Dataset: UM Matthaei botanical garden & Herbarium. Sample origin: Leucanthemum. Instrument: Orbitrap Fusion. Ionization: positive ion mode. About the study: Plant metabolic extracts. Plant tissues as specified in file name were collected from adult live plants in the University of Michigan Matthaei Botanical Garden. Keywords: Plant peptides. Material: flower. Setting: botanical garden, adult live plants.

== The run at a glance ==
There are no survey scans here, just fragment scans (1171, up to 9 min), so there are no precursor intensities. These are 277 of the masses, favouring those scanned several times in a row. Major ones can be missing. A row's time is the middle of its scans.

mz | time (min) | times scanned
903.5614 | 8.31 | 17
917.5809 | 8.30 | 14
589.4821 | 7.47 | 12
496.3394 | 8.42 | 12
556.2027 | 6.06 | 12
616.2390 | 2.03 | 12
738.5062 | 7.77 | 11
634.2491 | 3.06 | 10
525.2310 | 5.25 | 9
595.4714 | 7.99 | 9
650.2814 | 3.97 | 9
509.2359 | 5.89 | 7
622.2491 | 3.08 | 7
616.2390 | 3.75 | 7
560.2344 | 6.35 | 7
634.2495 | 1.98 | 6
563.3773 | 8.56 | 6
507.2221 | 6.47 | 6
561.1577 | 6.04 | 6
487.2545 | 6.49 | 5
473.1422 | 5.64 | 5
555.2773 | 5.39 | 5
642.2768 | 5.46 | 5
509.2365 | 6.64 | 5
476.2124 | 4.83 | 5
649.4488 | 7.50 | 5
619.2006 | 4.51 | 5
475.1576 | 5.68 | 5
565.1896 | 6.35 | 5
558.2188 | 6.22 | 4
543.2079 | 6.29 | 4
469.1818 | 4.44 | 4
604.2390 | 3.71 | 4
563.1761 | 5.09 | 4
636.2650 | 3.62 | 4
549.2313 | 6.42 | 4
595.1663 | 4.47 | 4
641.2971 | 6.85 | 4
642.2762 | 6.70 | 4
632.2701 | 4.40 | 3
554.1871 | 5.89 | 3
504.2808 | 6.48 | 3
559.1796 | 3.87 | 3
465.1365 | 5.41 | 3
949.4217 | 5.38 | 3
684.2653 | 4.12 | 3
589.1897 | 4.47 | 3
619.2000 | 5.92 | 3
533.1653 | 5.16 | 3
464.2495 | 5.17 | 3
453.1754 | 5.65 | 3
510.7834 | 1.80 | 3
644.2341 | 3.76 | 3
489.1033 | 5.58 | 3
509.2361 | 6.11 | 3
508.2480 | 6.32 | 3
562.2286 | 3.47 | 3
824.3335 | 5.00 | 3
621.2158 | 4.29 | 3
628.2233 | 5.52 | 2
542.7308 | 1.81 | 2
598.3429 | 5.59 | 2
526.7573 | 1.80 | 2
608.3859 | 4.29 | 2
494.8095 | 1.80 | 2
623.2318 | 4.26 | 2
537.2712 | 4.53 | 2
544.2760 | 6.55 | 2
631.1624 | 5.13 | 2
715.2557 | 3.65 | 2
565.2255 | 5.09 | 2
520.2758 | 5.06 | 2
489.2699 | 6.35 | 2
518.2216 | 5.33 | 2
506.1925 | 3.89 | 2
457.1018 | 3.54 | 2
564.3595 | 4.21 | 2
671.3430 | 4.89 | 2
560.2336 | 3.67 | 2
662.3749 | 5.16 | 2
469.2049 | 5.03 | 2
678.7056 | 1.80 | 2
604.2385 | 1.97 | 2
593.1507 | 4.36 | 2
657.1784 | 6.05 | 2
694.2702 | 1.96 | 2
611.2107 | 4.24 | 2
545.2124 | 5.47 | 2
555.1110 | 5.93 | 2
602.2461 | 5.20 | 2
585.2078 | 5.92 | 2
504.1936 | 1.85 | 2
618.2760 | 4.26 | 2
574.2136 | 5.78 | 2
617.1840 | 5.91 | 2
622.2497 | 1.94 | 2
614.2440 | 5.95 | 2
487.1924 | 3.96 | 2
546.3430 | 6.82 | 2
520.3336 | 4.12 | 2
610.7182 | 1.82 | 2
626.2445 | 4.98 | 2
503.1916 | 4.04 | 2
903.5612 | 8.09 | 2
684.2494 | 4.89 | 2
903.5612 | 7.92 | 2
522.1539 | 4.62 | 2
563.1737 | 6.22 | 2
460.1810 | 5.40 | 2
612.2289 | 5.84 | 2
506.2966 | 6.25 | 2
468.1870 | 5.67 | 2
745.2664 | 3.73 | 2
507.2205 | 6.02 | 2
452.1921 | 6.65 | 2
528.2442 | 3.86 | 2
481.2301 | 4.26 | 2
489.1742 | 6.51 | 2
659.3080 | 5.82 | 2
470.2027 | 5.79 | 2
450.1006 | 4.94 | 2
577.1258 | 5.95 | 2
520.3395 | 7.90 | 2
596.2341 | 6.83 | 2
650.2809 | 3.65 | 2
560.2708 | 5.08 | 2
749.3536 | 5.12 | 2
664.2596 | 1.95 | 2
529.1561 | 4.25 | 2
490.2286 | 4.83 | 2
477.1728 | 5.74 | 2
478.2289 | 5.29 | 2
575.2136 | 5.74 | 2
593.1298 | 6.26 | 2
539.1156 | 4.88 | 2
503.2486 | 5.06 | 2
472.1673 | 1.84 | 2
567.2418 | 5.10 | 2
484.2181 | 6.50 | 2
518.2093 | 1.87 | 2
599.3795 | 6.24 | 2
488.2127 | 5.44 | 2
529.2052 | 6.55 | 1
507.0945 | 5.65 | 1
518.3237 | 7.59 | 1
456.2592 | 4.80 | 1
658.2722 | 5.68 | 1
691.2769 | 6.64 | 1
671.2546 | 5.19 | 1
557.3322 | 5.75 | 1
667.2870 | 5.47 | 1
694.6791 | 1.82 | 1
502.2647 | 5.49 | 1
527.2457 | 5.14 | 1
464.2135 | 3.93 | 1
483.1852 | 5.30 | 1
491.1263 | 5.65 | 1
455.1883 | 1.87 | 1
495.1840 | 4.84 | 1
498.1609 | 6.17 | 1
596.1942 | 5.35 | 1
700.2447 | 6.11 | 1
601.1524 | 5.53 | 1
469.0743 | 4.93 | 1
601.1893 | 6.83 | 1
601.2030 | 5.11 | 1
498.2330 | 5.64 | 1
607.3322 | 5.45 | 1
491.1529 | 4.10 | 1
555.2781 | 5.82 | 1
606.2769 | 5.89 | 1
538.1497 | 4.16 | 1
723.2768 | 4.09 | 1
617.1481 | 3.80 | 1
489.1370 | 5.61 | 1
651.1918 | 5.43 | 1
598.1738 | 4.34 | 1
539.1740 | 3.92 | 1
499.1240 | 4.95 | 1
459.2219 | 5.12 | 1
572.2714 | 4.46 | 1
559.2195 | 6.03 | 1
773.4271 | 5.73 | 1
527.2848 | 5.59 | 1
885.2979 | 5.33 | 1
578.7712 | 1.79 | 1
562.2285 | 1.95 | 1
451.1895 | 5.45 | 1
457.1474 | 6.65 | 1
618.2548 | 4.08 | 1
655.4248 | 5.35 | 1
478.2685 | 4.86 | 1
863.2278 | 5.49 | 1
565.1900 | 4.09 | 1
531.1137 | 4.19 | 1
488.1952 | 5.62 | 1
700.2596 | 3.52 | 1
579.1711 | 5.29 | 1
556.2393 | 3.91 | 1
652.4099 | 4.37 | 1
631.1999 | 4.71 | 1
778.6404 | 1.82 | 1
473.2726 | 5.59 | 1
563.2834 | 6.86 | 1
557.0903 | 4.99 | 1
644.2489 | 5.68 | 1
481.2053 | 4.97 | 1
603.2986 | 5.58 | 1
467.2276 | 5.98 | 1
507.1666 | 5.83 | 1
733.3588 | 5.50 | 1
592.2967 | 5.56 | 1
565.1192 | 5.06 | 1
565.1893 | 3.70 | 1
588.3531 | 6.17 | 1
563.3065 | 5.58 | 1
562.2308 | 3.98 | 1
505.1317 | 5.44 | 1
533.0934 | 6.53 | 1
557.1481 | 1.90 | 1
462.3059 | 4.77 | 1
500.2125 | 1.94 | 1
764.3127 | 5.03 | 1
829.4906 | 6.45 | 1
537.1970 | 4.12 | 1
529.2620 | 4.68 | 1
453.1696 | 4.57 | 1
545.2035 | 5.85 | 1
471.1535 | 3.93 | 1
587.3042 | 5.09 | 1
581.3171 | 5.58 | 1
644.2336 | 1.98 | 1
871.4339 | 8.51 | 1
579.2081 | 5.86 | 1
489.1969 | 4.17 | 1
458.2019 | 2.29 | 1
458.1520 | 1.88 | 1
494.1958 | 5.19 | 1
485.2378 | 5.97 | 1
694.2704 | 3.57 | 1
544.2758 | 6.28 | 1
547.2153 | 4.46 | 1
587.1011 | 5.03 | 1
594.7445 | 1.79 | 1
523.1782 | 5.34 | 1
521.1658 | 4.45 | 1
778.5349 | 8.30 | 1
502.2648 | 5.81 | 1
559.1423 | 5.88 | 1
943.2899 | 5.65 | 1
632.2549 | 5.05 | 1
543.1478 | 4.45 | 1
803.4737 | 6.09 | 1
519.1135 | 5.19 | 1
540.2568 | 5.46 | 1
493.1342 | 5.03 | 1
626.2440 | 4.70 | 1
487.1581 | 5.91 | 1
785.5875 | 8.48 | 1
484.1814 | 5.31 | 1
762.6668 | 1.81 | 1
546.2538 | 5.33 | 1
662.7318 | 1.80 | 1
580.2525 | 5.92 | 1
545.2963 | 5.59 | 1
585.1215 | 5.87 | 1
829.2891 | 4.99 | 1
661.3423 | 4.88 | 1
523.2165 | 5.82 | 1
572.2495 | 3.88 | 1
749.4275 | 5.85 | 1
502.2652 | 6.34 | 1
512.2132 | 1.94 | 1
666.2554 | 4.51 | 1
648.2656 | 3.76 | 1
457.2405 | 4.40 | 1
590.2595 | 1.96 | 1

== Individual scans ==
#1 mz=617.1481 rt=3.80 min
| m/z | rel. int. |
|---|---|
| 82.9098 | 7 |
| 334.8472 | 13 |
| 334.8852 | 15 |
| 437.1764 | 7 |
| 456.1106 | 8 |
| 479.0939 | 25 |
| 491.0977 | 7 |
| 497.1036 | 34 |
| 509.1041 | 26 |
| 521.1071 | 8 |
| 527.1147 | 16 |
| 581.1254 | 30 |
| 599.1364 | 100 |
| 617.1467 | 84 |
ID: Likely Vicenin 2, O=c1cc(-c2ccc(O)cc2)oc2c(C3OC(CO)C(O)C(O)C3O)c(O)c(C3OC(CO)C(O)C(O)C3O)c(O)c12 (C27H30O15, [M+Na]+). Likely class: Flavonoids.
Candidates for C27H30O15 [M+Na]+, with the chance of each: Vicenin 2, O=c1cc(-c2ccc(O)cc2)oc2c(C3OC(CO)C(O)C(O)C3O)c(O)c(C3OC(CO)C(O)C(O)C3O)c(O)c12: 0.80 | O=c1c(-c2ccc(O)cc2)coc2c(C3OC(CO)C(O)C(O)C3O)c(O)c(C3OC(CO)C(O)C(O)C3O)c(O)c12: 0.04 | something else: 0.16
Annotated peaks: 479.0939 C23H20NaO10+ | 497.1036 C23H22NaO11+ | 509.1041 C24H22NaO11+ | 527.1147 C24H24NaO12+ loss of C3H6O3 | 599.1364 C27H28NaO14+ loss of H2O | 617.1467 C27H30NaO15+ (precursor)

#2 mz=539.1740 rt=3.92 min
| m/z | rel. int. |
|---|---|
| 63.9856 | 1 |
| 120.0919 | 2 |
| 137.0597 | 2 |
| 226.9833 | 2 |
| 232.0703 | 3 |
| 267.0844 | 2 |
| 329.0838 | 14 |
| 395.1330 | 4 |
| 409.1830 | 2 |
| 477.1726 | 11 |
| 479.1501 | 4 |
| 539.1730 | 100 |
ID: [M+Na]+ of C23H32O13; a weak lead is COc1cc(C=CCO)cc(OC)c1OC1OC(COC(=O)CC(C)(O)CC(=O)O)C(O)C(O)C1O or something close to it. Likely class: Saccharolipids.
Annotated peaks: 137.0597 C8H9O2+ | 232.0703 C11H13NaO4+• | 267.0844 C11H16NaO6+ | 329.0838 C12H18NaO9+ | 409.1830 C19H30NaO8+ | 477.1726 C22H30NaO10+ loss of CH2O3 | 479.1501 C21H28NaO11+ loss of C2H4O2 | 539.1730 C23H32NaO13+ (precursor)

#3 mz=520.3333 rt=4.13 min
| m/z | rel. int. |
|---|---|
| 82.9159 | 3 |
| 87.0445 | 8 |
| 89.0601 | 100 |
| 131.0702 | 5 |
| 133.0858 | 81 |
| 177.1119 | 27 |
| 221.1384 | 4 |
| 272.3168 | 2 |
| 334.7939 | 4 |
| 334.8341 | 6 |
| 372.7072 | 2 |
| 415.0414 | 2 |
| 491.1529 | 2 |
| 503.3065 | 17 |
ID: Putatively undecaethylene glycol (C22H46O12, [M+NH4]+): OCCOCCOCCOCCOCCOCCOCCOCCOCCOCCOCCO Stereochemistry is not determined.
Annotated peaks: 87.0445 C4H7O2+ | 89.0601 C4H9O2+ (piece *CCOCCO) | 131.0702 C6H11O3+ | 133.0858 C6H13O3+ (piece *CCOCCOCCO) | 177.1119 C8H17O4+ (piece *CCOCCOCCOCCO) | 221.1384 C10H21O5+ (piece *CCOCCOCCOCCOCCO) | 503.3065 C22H47O12+ loss of NH3

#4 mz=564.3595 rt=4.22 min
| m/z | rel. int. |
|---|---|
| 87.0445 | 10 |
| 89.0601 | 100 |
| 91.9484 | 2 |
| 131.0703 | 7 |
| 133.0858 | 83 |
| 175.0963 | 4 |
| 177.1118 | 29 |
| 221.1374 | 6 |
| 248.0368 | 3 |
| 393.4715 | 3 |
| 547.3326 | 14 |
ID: C24H50O13, seen as [M+NH4]+. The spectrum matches dodecaethylene glycol, C(COCCOCCOCCOCCOCCOCCOCCOCCOCCOCCO)OCCO (MSI level 2).
Annotated peaks: 87.0445 C4H7O2+ | 89.0601 C4H9O2+ (piece *CCOCCO) | 131.0703 C6H11O3+ | 133.0858 C6H13O3+ (piece *CCOCCOCCO) | 175.0963 C8H15O4+ | 177.1118 C8H17O4+ (piece *CCOCCOCCOCCO) | 221.1374 C10H21O5+ (piece *CCOCCOCCOCCOCCO) | 547.3326 C24H51O13+ loss of NH3

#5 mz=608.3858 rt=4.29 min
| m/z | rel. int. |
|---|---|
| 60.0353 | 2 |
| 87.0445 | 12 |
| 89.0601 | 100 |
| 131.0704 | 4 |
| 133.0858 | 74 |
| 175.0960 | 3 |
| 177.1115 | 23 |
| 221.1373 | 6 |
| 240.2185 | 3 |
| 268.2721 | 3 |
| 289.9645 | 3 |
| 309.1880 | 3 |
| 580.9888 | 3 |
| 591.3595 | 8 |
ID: Level 3: C26H54O14 | [M+NH4]+ | HO-PEG13-OH or isomer | OCCOCCOCCOCCOCCOCCOCCOCCOCCOCCOCCOCCOCCO.
Annotated peaks: 87.0445 C4H7O2+ | 89.0601 C4H9O2+ | 133.0858 C6H13O3+ | 177.1115 C8H17O4+ | 221.1373 C10H21O5+

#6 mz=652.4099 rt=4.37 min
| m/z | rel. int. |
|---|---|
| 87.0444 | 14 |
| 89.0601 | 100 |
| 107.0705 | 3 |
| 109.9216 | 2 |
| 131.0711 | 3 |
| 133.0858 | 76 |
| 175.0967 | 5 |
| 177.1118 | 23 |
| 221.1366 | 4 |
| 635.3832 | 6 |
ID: Tentative: HO-PEG14-OH (C28H58O15, [M+NH4]+), OCCOCCOCCOCCOCCOCCOCCOCCOCCOCCOCCOCCOCCOCCO, or a close isomer.
Annotated peaks: 87.0444 C4H7O2+ | 89.0601 C4H9O2+ | 131.0711 C6H11O3+ | 133.0858 C6H13O3+ | 175.0967 C8H15O4+ | 177.1118 C8H17O4+

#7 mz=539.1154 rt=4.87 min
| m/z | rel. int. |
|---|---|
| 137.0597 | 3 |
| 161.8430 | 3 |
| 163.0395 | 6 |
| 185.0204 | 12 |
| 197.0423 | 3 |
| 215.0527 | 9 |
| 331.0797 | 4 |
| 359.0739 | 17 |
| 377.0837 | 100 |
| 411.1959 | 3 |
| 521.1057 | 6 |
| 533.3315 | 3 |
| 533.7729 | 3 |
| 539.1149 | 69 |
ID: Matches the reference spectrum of Isochlorogenic acid A. Formula C25H24O12, ion [M+Na]+, structure O=C(C=Cc1ccc(O)c(O)c1)OC1CC(O)(C(=O)O)CC(OC(=O)C=Cc2ccc(O)c(O)c2)C1O. (Organooxygen compounds).
Annotated peaks: 163.0395 C9H7O3+ caffeoyl acylium | 185.0204 C9H6NaO3+ | 197.0423 C7H10NaO5+ | 215.0527 C7H12NaO6+ | 377.0837 C16H18NaO9+ | 521.1057 C25H22NaO11+ loss of H2O | 539.1149 C25H24NaO12+ (precursor)

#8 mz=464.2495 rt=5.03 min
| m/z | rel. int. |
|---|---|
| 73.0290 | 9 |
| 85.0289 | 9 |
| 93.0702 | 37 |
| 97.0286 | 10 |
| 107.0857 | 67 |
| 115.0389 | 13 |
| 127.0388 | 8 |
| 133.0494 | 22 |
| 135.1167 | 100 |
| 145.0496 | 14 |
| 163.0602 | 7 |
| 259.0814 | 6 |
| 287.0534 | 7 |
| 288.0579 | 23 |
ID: CC1(C)C2CC=C(COC3OC(COC4OCC(O)(CO)C4O)C(O)C(O)C3O)C1C2 or a close isomer (C21H34O10, [M+NH4]+).
Candidates for C21H34O10 [M+NH4]+, with the chance of each: CC1(C)C2CC=C(COC3OC(COC4OC(CO)C(O)C4O)C(O)C(O)C3O)C1C2: 0.09 | CC1(C)C2CC=C(COC3OC(COC4OCC(O)(CO)C4O)C(O)C(O)C3O)C1C2: 0.09 | CC1(C)C2C=C(COC3OC(COC4OCC(O)(CO)C4O)C(O)C(O)C3O)CC1C2: 0.08 | CC1(C)C2CC=C(COC3OC(COC4OCC(O)C(O)C4O)C(O)C(O)C3O)C1C2: 0.05 | something else: 0.69
Annotated peaks: 73.0290 C3H5O2+ | 85.0289 C4H5O2+ | 93.0702 C7H9+ | 97.0286 C5H5O2+ | 107.0857 C8H11+ | 115.0389 C5H7O3+ | 127.0388 C6H7O3+ | 133.0494 C5H9O4+ | 135.1167 C10H15+ | 145.0496 C6H9O4+ | 163.0602 C6H11O5+ | 259.0814 C11H15O7+

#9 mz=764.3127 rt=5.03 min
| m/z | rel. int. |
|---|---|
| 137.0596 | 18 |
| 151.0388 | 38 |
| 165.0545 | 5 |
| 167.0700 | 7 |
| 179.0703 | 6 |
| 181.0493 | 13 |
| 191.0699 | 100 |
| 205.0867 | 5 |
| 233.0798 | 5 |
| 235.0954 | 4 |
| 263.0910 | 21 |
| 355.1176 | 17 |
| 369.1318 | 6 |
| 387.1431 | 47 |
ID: [M+NH4]+ of C37H46O16; a weak lead is COc1cc(C2OC(c3cc(OC)c(OC(CO)C(O)c4ccc(OC5OC(CO)C(O)C(O)C5O)c(OC)c4)c(OC)c3)C3COCC23)ccc1O or something close to it.
Annotated peaks: 137.0596 C8H9O2+ | 151.0388 C8H7O3+ | 165.0545 C9H9O3+ | 167.0700 C9H11O3+ | 179.0703 C10H11O3+ | 181.0493 C9H9O4+ | 191.0699 C11H11O3+ | 205.0867 C12H13O3+ | 233.0798 C13H13O4+ | 235.0954 C13H15O4+ | 263.0910 C14H15O5+ | 355.1176 C20H19O6+ | 369.1318 C21H21O6+ | 387.1431 C21H23O7+

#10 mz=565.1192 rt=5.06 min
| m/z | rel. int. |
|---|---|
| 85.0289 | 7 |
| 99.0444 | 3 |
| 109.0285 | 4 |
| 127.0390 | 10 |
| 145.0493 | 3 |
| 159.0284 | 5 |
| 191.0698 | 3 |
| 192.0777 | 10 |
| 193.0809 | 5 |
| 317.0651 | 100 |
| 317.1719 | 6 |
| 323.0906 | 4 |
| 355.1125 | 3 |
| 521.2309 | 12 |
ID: Likely Isorhamnetin 3-(6''-malonylglucoside), COc1cc(-c2oc3cc(O)cc(O)c3c(=O)c2OC2OC(COC(=O)CC(=O)O)C(O)C(O)C2O)ccc1O or a close isomer (C25H24O15, [M+H]+). Likely class: Flavonoids.
Candidates for C25H24O15 [M+H]+, with the chance of each: Isorhamnetin 3-(6''-malonylglucoside), COc1cc(-c2oc3cc(O)cc(O)c3c(=O)c2OC2OC(COC(=O)CC(=O)O)C(O)C(O)C2O)ccc1O: 0.34 | something else: 0.66
Annotated peaks: 85.0289 C4H5O2+ | 109.0285 C6H5O2+ | 127.0390 C6H7O3+ | 159.0284 C6H7O5+ | 192.0777 C11H12O3+• | 317.0651 C16H13O7+

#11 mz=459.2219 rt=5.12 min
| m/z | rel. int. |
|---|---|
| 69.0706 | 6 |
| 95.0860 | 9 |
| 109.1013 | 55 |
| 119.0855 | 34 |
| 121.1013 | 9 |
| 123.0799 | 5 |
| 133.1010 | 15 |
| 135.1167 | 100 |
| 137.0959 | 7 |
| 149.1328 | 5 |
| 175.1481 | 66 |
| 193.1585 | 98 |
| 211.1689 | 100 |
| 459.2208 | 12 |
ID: [M+H]+ of C22H34O10; a weak lead is CC1=CC(=O)CC(C)(C)C1CCC(C)OC1OC(COC(=O)CC(=O)O)C(O)C(O)C1O or something close to it. Likely class: Fatty Acyls.
Annotated peaks: 69.0706 C5H9+ | 95.0860 C7H11+ | 109.1013 C8H13+ | 119.0855 C9H11+ | 121.1013 C9H13+ | 123.0799 C8H11O+ | 133.1010 C10H13+ | 135.1167 C10H15+ | 137.0959 C9H13O+ | 149.1328 C11H17+ | 175.1481 C13H19+ | 193.1585 C13H21O+ | 211.1689 C13H23O2+ | 459.2208 C22H35O10+ (precursor)

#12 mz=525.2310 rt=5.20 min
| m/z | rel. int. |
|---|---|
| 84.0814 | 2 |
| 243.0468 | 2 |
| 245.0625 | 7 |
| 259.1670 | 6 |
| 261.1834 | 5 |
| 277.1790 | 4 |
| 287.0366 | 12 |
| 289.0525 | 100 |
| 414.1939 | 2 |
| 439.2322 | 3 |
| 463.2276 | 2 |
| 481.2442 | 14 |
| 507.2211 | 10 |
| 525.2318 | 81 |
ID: C24H38NaO11+; most likely C24H38O11 as [M+Na]+. No structure assigned.
Annotated peaks: 245.0625 C8H14NaO7+ | 259.1670 C15H24NaO2+ | 287.0366 C9H12NaO9+ | 289.0525 C9H14NaO9+ | 481.2442 C23H38NaO9+ loss of CO2 | 507.2211 C24H36NaO10+ loss of H2O | 525.2318 C24H38NaO11+ (precursor)

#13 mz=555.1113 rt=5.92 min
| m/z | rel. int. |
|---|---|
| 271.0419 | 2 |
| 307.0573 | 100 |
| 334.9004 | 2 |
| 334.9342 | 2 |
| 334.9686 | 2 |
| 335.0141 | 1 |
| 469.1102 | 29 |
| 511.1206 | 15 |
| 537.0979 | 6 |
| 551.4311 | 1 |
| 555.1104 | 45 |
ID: Likely Biochanin A 7-(6-malonylglucoside), COc1ccc(-c2coc3cc(OC4OC(COC(=O)CC(=O)O)C(O)C(O)C4O)cc(O)c3c2=O)cc1 or a close isomer (C25H24O13, [M+Na]+).
Candidates for C25H24O13 [M+Na]+, with the chance of each: Biochanin A 7-(6-malonylglucoside), COc1ccc(-c2coc3cc(OC4OC(COC(=O)CC(=O)O)C(O)C(O)C4O)cc(O)c3c2=O)cc1: 0.11 | COc1ccc(-c2cc(=O)c3c(O)cc(OC4OC(COC(=O)CC(=O)O)C(O)C(O)C4O)cc3o2)cc1: 0.07 | something else: 0.82
Annotated peaks: 307.0573 C16H12NaO5+ | 469.1102 C22H22NaO10+ loss of C3H2O3 | 511.1206 C24H24NaO11+ loss of CO2 | 537.0979 C25H22NaO12+ loss of H2O | 555.1104 C25H24NaO13+ (precursor)

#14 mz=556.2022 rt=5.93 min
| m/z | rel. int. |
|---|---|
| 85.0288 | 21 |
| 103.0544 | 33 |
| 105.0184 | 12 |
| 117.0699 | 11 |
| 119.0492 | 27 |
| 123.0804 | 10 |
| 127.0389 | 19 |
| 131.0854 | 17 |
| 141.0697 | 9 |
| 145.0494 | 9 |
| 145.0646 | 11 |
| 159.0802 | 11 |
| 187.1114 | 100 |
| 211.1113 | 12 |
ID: C25H34NO13+; most likely C25H30O13 as [M+NH4]+. No structure assigned.
Annotated peaks: 85.0288 C4H5O2+ | 103.0544 C8H7+ | 105.0184 C3H5O4+ | 117.0699 C9H9+ | 119.0492 C8H7O+ | 123.0804 C8H11O+ | 127.0389 C6H7O3+ | 131.0854 C10H11+ | 141.0697 C11H9+ | 145.0494 C6H9O4+ | 145.0646 C10H9O+ | 159.0802 C11H11O+ | 187.1114 C13H15O+ | 211.1113 C15H15O+

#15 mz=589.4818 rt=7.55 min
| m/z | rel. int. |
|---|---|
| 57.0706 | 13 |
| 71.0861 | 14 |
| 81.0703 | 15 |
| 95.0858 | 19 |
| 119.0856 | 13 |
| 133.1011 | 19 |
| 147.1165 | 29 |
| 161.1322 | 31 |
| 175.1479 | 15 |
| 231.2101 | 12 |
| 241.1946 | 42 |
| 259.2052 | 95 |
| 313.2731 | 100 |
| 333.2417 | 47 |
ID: C37H65O5+; most likely C37H64O5 as [M+H]+. No structure assigned. Likely class: Glycerolipids.
Annotated peaks: 57.0706 C4H9+ | 71.0861 C5H11+ | 81.0703 C6H9+ | 95.0858 C7H11+ | 119.0856 C9H11+ | 133.1011 C10H13+ | 147.1165 C11H15+ | 161.1322 C12H17+ | 175.1479 C13H19+ | 231.2101 C17H27+ | 241.1946 C18H25+ | 259.2052 C18H27O+ | 313.2731 C19H37O3+ | 333.2417 C21H33O3+

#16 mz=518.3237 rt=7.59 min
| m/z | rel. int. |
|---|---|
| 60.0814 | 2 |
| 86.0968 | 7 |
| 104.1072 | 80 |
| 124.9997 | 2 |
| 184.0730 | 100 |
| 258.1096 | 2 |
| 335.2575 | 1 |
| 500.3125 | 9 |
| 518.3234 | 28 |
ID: Lipid: LPC 18:3 (C26H48NO7P, [M+H]+).
Annotated peaks: 86.0968 C5H12N+ | 104.1072 C5H14NO+ | 184.0730 C5H15NO4P+ | 500.3125 C26H47NO6P+ loss of H2O | 518.3234 C26H49NO7P+ (precursor)

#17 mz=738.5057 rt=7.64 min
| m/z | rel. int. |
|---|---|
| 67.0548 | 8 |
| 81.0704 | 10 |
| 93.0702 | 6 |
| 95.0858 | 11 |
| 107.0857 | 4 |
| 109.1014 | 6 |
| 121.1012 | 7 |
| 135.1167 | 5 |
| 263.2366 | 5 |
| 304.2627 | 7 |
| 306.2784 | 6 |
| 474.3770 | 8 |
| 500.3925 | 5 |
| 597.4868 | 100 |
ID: Lipid: PE 36:5 (C41H72NO8P, [M+H]+).
Annotated peaks: 67.0548 C5H7+ | 81.0704 C6H9+ | 93.0702 C7H9+ | 95.0858 C7H11+ | 107.0857 C8H11+ | 109.1014 C8H13+ | 121.1012 C9H13+ | 135.1167 C10H15+ | 263.2366 C18H31O+ | 304.2627 C20H34NO+ | 306.2784 C20H36NO+

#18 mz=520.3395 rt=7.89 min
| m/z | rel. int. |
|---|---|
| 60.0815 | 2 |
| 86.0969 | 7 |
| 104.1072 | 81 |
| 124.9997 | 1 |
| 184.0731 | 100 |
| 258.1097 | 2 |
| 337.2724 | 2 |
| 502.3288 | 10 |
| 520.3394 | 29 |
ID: Level 3: LPC 18:2 | C26H50NO7P | [M+H]+. Double-bond position and branching are not determined.
Annotated peaks: 86.0969 C5H12N+ | 104.1072 C5H14NO+ | 184.0731 C5H15NO4P+ | 502.3288 C26H49NO6P+ loss of H2O | 520.3394 C26H51NO7P+ (precursor)

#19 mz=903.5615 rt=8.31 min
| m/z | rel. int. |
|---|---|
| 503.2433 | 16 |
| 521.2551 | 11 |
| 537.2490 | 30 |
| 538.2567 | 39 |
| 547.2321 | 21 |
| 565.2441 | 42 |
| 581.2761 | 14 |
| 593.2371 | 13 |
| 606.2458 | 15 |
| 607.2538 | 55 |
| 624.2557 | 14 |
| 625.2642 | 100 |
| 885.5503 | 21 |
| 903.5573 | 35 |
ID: [M+H]+ of C55H74N4O7; a weak lead is C=Cc1c(C)c2cc3nc(c4c5nc(cc6[nH]c(cc1[nH]2)c(C)c6CC)C(C)=C5C(=O)OC4(O)C(=O)OC)C(CCC(=O)OCC=C(C)CCCC(C)CCCC(C)CCCC(C)C)C3C or something close to it. Likely class: Tetrapyrroles and derivatives.
Annotated peaks: 537.2490 C32H33N4O4+ | 565.2441 C33H33N4O5+ | 581.2761 C34H37N4O5+ | 593.2371 C34H33N4O6+ | 606.2458 C37H36NO7+ | 607.2538 C35H35N4O6+ | 624.2557 C35H36N4O7+• | 625.2642 C35H37N4O7+ | 885.5503 C55H73N4O6+ loss of H2O | 903.5573 C55H75N4O7+ (precursor)

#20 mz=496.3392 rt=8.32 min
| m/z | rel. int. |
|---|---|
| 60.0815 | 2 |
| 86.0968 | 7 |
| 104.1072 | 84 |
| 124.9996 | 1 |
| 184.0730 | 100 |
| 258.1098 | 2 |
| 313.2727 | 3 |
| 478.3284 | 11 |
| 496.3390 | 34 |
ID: Fragments are those of a lysophosphatidylcholine. Mass fits LPC 16:0, C24H50NO7P, as [M+H]+. The spectrum gives chain length, not branching or attachment site.
Annotated peaks: 86.0968 C5H12N+ | 104.1072 C5H14NO+ | 184.0730 C5H15NO4P+ | 478.3284 C24H49NO6P+ loss of H2O | 496.3390 C24H51NO7P+ (precursor)

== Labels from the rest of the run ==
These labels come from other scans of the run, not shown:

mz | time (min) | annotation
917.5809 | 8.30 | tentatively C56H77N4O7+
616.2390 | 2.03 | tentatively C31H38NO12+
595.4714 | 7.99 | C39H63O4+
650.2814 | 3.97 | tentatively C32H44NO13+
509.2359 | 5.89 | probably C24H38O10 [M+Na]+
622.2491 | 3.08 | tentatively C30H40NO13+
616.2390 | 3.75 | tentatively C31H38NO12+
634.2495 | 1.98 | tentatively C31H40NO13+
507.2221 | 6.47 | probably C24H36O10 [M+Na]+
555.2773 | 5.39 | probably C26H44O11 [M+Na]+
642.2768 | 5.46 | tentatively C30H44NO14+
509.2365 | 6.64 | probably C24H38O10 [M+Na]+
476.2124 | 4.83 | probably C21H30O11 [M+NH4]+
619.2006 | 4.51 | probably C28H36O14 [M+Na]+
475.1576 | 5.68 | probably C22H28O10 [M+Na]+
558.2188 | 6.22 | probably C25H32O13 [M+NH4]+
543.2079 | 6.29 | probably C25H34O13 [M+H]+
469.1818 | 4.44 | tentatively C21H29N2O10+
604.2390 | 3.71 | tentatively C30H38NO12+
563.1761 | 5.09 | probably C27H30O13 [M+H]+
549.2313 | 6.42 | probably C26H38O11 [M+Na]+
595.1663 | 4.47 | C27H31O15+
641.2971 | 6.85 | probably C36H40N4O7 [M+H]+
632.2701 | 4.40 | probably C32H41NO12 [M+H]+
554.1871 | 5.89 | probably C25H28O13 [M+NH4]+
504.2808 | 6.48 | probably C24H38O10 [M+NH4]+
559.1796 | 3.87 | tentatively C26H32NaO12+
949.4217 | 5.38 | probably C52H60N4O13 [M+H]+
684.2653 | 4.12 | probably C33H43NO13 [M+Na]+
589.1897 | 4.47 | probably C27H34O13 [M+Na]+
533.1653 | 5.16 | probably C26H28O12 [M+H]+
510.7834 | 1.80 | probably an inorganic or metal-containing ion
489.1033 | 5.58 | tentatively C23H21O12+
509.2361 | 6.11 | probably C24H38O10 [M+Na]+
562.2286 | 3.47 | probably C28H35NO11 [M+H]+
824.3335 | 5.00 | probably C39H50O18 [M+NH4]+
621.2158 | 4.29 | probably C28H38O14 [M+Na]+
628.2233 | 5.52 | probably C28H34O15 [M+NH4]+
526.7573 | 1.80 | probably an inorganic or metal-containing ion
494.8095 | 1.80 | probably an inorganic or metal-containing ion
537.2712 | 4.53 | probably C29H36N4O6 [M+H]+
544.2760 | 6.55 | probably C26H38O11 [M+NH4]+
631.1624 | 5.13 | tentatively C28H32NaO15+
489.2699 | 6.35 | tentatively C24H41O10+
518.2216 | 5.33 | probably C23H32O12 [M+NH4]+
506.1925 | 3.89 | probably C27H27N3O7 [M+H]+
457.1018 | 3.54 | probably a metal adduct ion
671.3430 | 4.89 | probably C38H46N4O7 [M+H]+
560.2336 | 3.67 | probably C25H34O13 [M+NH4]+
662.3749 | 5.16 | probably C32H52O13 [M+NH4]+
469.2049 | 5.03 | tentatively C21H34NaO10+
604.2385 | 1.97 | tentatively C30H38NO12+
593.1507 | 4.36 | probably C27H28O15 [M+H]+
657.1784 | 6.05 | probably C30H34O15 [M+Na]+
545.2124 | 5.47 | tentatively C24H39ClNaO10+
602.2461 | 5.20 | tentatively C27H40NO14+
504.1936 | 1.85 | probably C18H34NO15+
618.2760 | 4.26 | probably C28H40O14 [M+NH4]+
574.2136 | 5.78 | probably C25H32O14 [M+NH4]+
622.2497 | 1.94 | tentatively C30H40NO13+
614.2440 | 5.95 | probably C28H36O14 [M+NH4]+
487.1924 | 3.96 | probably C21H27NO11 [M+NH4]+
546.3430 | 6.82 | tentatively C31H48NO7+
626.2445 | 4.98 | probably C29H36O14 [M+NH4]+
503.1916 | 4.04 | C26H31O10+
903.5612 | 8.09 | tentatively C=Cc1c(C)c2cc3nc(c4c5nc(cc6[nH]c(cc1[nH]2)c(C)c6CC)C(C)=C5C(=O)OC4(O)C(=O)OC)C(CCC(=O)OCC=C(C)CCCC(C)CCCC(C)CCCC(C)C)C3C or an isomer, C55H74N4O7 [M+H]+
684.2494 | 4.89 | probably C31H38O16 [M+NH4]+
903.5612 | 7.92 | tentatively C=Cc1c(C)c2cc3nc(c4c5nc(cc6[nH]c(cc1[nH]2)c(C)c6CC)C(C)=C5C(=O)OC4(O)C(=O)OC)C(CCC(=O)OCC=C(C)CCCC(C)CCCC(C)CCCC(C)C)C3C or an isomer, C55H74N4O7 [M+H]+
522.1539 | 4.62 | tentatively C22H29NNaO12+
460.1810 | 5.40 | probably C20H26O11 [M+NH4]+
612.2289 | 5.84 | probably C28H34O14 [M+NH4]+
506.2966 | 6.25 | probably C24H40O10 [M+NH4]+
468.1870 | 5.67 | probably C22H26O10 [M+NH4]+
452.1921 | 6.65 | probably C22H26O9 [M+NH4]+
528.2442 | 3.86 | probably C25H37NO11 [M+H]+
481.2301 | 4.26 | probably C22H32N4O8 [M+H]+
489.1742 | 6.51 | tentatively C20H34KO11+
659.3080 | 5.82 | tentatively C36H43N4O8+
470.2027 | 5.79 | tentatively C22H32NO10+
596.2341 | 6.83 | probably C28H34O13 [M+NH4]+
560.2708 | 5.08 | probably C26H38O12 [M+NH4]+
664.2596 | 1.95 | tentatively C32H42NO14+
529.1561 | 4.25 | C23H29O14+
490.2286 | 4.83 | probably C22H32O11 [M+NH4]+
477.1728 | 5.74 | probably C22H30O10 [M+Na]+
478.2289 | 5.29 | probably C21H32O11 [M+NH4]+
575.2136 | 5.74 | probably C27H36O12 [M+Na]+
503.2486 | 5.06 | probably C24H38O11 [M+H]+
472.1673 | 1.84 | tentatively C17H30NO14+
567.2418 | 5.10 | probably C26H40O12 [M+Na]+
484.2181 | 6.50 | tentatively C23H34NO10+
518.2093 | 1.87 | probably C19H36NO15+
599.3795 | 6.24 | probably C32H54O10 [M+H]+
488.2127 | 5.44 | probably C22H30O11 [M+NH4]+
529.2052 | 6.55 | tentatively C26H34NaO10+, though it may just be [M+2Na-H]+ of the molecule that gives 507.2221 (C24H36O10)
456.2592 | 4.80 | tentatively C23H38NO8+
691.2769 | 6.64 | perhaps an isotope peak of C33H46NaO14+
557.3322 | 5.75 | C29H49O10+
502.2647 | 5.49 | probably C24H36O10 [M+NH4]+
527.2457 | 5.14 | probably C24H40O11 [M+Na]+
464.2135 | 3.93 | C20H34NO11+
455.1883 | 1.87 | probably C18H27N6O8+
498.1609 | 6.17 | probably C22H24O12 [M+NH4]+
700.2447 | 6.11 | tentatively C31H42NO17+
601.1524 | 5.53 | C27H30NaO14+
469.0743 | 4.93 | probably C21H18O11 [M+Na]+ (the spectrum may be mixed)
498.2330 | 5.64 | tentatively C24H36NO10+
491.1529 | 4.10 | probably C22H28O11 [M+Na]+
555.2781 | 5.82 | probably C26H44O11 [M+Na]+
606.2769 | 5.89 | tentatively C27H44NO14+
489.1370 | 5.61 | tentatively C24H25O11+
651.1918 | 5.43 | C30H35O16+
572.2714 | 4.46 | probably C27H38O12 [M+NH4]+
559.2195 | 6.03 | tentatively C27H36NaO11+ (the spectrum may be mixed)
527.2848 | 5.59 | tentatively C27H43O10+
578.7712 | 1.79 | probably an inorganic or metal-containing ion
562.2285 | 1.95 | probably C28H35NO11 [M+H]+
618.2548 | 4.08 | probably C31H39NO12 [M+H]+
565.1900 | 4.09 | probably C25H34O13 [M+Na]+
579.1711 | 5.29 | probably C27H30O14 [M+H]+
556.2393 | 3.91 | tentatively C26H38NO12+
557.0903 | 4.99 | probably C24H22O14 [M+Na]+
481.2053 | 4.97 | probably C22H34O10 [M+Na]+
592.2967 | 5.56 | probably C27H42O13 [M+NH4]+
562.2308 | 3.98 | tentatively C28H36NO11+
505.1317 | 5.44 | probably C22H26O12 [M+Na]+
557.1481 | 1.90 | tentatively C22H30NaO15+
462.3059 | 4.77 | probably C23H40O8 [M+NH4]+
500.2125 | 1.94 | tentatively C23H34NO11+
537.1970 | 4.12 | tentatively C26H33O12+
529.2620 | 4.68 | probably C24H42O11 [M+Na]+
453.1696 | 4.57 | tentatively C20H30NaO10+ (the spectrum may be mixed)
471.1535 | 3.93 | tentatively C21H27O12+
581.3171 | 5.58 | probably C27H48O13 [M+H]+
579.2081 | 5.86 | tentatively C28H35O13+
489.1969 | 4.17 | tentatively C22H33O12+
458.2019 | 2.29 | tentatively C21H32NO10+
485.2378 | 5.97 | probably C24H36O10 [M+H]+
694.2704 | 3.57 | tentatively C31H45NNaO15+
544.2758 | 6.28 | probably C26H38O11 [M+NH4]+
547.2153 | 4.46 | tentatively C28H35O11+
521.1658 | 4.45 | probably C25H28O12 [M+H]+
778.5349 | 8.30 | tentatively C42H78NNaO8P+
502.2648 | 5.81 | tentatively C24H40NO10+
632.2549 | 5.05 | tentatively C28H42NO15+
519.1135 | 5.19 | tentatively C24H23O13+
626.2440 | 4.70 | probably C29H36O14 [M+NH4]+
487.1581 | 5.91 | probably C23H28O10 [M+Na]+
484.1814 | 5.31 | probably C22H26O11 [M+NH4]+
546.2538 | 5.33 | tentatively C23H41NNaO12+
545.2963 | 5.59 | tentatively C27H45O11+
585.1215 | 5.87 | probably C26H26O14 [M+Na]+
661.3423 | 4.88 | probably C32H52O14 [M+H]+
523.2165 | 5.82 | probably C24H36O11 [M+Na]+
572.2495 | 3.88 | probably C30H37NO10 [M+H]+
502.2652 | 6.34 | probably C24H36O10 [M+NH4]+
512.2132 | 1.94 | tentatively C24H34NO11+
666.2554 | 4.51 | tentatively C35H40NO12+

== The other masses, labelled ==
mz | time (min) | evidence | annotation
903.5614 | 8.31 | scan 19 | tentatively C=Cc1c(C)c2cc3nc(c4c5nc(cc6[nH]c(cc1[nH]2)c(C)c6CC)C(C)=C5C(=O)OC4(O)C(=O)OC)C(CCC(=O)OCC=C(C)CCCC(C)CCCC(C)CCCC(C)C)C3C or an isomer, C55H74N4O7 [M+H]+
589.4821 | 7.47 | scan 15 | probably C37H64O5 [M+H]+
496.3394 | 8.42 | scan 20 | LPC 16:0, C24H50NO7P [M+H]+
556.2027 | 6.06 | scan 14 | probably C25H30O13 [M+NH4]+
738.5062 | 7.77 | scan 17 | PE 36:5, C41H72NO8P [M+H]+
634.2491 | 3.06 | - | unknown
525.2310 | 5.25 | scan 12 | probably C24H38O11 [M+Na]+
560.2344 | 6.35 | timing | probably [M+NH4]+ of the molecule that gives 543.2079 (C25H34O13)
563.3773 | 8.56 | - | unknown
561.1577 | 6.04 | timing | probably [M+Na]+ of the molecule that gives 556.2027 (C25H30O13)
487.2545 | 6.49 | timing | probably [M+H]+ of the molecule that gives 504.2808 (C24H38O10)
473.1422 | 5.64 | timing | probably [M+Na]+ of the molecule that gives 468.1870 (C22H26O10)
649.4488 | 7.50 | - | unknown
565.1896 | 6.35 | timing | probably [M+Na]+ of the molecule that gives 543.2079 (C25H34O13)
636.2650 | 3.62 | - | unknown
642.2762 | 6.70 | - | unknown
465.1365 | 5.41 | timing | probably [M+Na]+ of the molecule that gives 460.1810 (C20H26O11)
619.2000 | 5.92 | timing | probably [M+Na]+ of the molecule that gives 614.2440 (C28H36O14)
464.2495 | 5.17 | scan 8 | CC1(C)C2CC=C(COC3OC(COC4OCC(O)(CO)C4O)C(O)C(O)C3O)C1C2 or an isomer, C21H34O10 [M+NH4]+
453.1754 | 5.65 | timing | probably [M+H]+ of the molecule that gives 475.1576 (C22H28O10)
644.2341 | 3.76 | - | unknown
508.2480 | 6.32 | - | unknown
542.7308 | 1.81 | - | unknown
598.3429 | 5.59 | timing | probably [M+NH4]+ of the molecule that gives 581.3171 (C27H48O13)
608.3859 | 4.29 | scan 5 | tentatively HO-PEG13-OH or an isomer, C26H54O14 [M+NH4]+, usually a lab contaminant
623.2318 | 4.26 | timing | probably [M+Na]+ of the molecule that gives 618.2760 (C28H40O14)
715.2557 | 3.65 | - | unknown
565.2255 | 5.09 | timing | probably [M+Na]+ of the molecule that gives 560.2708 (C26H38O12)
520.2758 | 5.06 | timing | probably [M+NH4]+ of the molecule that gives 503.2486 (C24H38O11)
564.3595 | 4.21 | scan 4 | putatively dodecaethylene glycol, C24H50O13 [M+NH4]+, usually a lab contaminant
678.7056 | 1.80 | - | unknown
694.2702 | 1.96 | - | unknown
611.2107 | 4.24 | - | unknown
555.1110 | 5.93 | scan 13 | likely Biochanin A 7-(6-malonylglucoside) or an isomer, C25H24O13 [M+Na]+
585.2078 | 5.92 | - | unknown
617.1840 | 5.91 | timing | probably [M+Na]+ of the molecule that gives 612.2289 (C28H34O14)
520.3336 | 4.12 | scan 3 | putatively undecaethylene glycol, C22H46O12 [M+NH4]+, usually a lab contaminant
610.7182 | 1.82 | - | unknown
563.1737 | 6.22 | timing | probably [M+Na]+ of the molecule that gives 558.2188 (C25H32O13)
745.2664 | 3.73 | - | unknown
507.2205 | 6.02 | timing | probably [M+Na]+ of the molecule that gives 485.2378 (C24H36O10)
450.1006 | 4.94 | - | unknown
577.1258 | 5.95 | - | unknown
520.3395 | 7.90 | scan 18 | LPC 18:2, C26H50NO7P [M+H]+
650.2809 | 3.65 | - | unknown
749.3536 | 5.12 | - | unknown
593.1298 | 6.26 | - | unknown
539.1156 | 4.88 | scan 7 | putatively Isochlorogenic acid A, C25H24O12 [M+Na]+
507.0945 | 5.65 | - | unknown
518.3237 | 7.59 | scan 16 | LPC 18:3, C26H48NO7P [M+H]+
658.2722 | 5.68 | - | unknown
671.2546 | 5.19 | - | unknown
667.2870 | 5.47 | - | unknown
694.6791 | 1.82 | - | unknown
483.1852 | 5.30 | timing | probably [M+Na]+ of the molecule that gives 478.2289 (C21H32O11)
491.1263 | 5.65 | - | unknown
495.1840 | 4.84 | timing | probably [M+Na]+ of the molecule that gives 490.2286 (C22H32O11)
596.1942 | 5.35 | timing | probably [M+NH4]+ of the molecule that gives 579.1711 (C27H30O14)
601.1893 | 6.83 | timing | probably [M+Na]+ of the molecule that gives 596.2341 (C28H34O13)
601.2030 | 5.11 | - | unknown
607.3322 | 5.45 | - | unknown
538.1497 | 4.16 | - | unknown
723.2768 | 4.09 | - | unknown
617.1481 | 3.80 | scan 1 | likely Vicenin 2, C27H30O15 [M+Na]+
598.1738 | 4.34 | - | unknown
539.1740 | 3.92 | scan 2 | tentatively COc1cc(C=CCO)cc(OC)c1OC1OC(COC(=O)CC(C)(O)CC(=O)O)C(O)C(O)C1O or an isomer, C23H32O13 [M+Na]+
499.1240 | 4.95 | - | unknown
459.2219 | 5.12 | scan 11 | tentatively CC1=CC(=O)CC(C)(C)C1CCC(C)OC1OC(COC(=O)CC(=O)O)C(O)C(O)C1O or an isomer, C22H34O10 [M+H]+
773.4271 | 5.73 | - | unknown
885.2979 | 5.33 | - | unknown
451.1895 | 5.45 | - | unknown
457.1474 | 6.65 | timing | probably [M+Na]+ of the molecule that gives 452.1921 (C22H26O9)
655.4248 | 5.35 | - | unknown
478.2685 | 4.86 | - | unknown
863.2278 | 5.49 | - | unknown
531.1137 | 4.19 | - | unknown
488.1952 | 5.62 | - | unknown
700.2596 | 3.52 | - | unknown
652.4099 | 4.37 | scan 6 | tentatively HO-PEG14-OH or an isomer, C28H58O15 [M+NH4]+, usually a lab contaminant
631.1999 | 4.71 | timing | probably [M+Na]+ of the molecule that gives 626.2440 (C29H36O14)
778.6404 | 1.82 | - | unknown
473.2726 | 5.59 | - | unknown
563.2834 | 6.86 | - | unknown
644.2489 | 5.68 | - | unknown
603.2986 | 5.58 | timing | probably [M+Na]+ of the molecule that gives 581.3171 (C27H48O13)
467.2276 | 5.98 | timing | probably [M+H-H2O]+ of the molecule that gives 485.2378 (C24H36O10)
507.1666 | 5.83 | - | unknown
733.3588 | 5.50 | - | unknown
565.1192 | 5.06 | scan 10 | likely Isorhamnetin 3-(6''-malonylglucoside) or an isomer, C25H24O15 [M+H]+
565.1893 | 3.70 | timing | probably [M+Na]+ of the molecule that gives 560.2336 (C25H34O13)
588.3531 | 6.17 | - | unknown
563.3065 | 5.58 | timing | probably [M+H-H2O]+ of the molecule that gives 581.3171 (C27H48O13)
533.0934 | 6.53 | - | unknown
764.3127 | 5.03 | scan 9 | tentatively COc1cc(C2OC(c3cc(OC)c(OC(CO)C(O)c4ccc(OC5OC(CO)C(O)C(O)C5O)c(OC)c4)c(OC)c3)C3COCC23)ccc1O or an isomer, C37H46O16 [M+NH4]+
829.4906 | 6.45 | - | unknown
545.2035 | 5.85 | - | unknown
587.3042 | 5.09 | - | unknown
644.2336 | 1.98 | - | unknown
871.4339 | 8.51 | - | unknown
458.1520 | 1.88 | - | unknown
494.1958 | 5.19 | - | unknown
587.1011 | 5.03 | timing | probably [M+Na]+ of the molecule that gives 565.1192 (likely Isorhamnetin 3-(6''-malonylglucoside) or an isomer)
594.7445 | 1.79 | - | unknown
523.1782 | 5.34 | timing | probably [M+Na]+ of the molecule that gives 518.2216 (C23H32O12)
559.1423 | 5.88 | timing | probably [M+Na]+ of the molecule that gives 554.1871 (C25H28O13)
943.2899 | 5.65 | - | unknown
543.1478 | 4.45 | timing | probably [M+Na]+ of the molecule that gives 521.1658 (C25H28O12)
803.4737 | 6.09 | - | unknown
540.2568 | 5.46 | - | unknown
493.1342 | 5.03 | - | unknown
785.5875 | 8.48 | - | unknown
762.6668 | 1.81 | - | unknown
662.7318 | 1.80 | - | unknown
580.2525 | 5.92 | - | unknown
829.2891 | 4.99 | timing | probably [M+Na]+ of the molecule that gives 824.3335 (C39H50O18)
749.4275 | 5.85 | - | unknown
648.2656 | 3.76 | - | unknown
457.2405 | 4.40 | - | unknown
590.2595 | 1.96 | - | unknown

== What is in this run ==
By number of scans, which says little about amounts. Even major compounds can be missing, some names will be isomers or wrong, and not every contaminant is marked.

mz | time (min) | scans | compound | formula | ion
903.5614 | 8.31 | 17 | tentatively C=Cc1c(C)c2cc3nc(c4c5nc(cc6[nH]c(cc1[nH]2)c(C)c6CC)C(C)=C5C(=O)OC4(O)C(=O)OC)C(CCC(=O)OCC=C(C)CCCC(C)CCCC(C)CCCC(C)C)C3C or an isomer | C55H74N4O7 | [M+H]+
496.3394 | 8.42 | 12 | LPC 16:0 | C24H50NO7P | [M+H]+
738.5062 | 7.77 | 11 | PE 36:5 | C41H72NO8P | [M+H]+
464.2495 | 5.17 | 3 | CC1(C)C2CC=C(COC3OC(COC4OCC(O)(CO)C4O)C(O)C(O)C3O)C1C2 or an isomer | C21H34O10 | [M+NH4]+
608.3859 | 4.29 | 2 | tentatively HO-PEG13-OH or an isomer, usually a lab contaminant | C26H54O14 | [M+NH4]+
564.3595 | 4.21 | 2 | putatively dodecaethylene glycol, usually a lab contaminant | C24H50O13 | [M+NH4]+
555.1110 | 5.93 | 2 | likely Biochanin A 7-(6-malonylglucoside) or an isomer | C25H24O13 | [M+Na]+
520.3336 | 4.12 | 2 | putatively undecaethylene glycol, usually a lab contaminant | C22H46O12 | [M+NH4]+
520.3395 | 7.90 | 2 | LPC 18:2 | C26H50NO7P | [M+H]+
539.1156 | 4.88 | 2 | putatively Isochlorogenic acid A | C25H24O12 | [M+Na]+
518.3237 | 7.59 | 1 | LPC 18:3 | C26H48NO7P | [M+H]+
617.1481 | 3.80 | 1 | likely Vicenin 2 | C27H30O15 | [M+Na]+
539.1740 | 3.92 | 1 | tentatively COc1cc(C=CCO)cc(OC)c1OC1OC(COC(=O)CC(C)(O)CC(=O)O)C(O)C(O)C1O or an isomer | C23H32O13 | [M+Na]+
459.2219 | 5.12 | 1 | tentatively CC1=CC(=O)CC(C)(C)C1CCC(C)OC1OC(COC(=O)CC(=O)O)C(O)C(O)C1O or an isomer | C22H34O10 | [M+H]+
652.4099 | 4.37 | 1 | tentatively HO-PEG14-OH or an isomer, usually a lab contaminant | C28H58O15 | [M+NH4]+
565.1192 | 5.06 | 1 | likely Isorhamnetin 3-(6''-malonylglucoside) or an isomer | C25H24O15 | [M+H]+
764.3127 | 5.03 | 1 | tentatively COc1cc(C2OC(c3cc(OC)c(OC(CO)C(O)c4ccc(OC5OC(CO)C(O)C(O)C5O)c(OC)c4)c(OC)c3)C3COCC23)ccc1O or an isomer | C37H46O16 | [M+NH4]+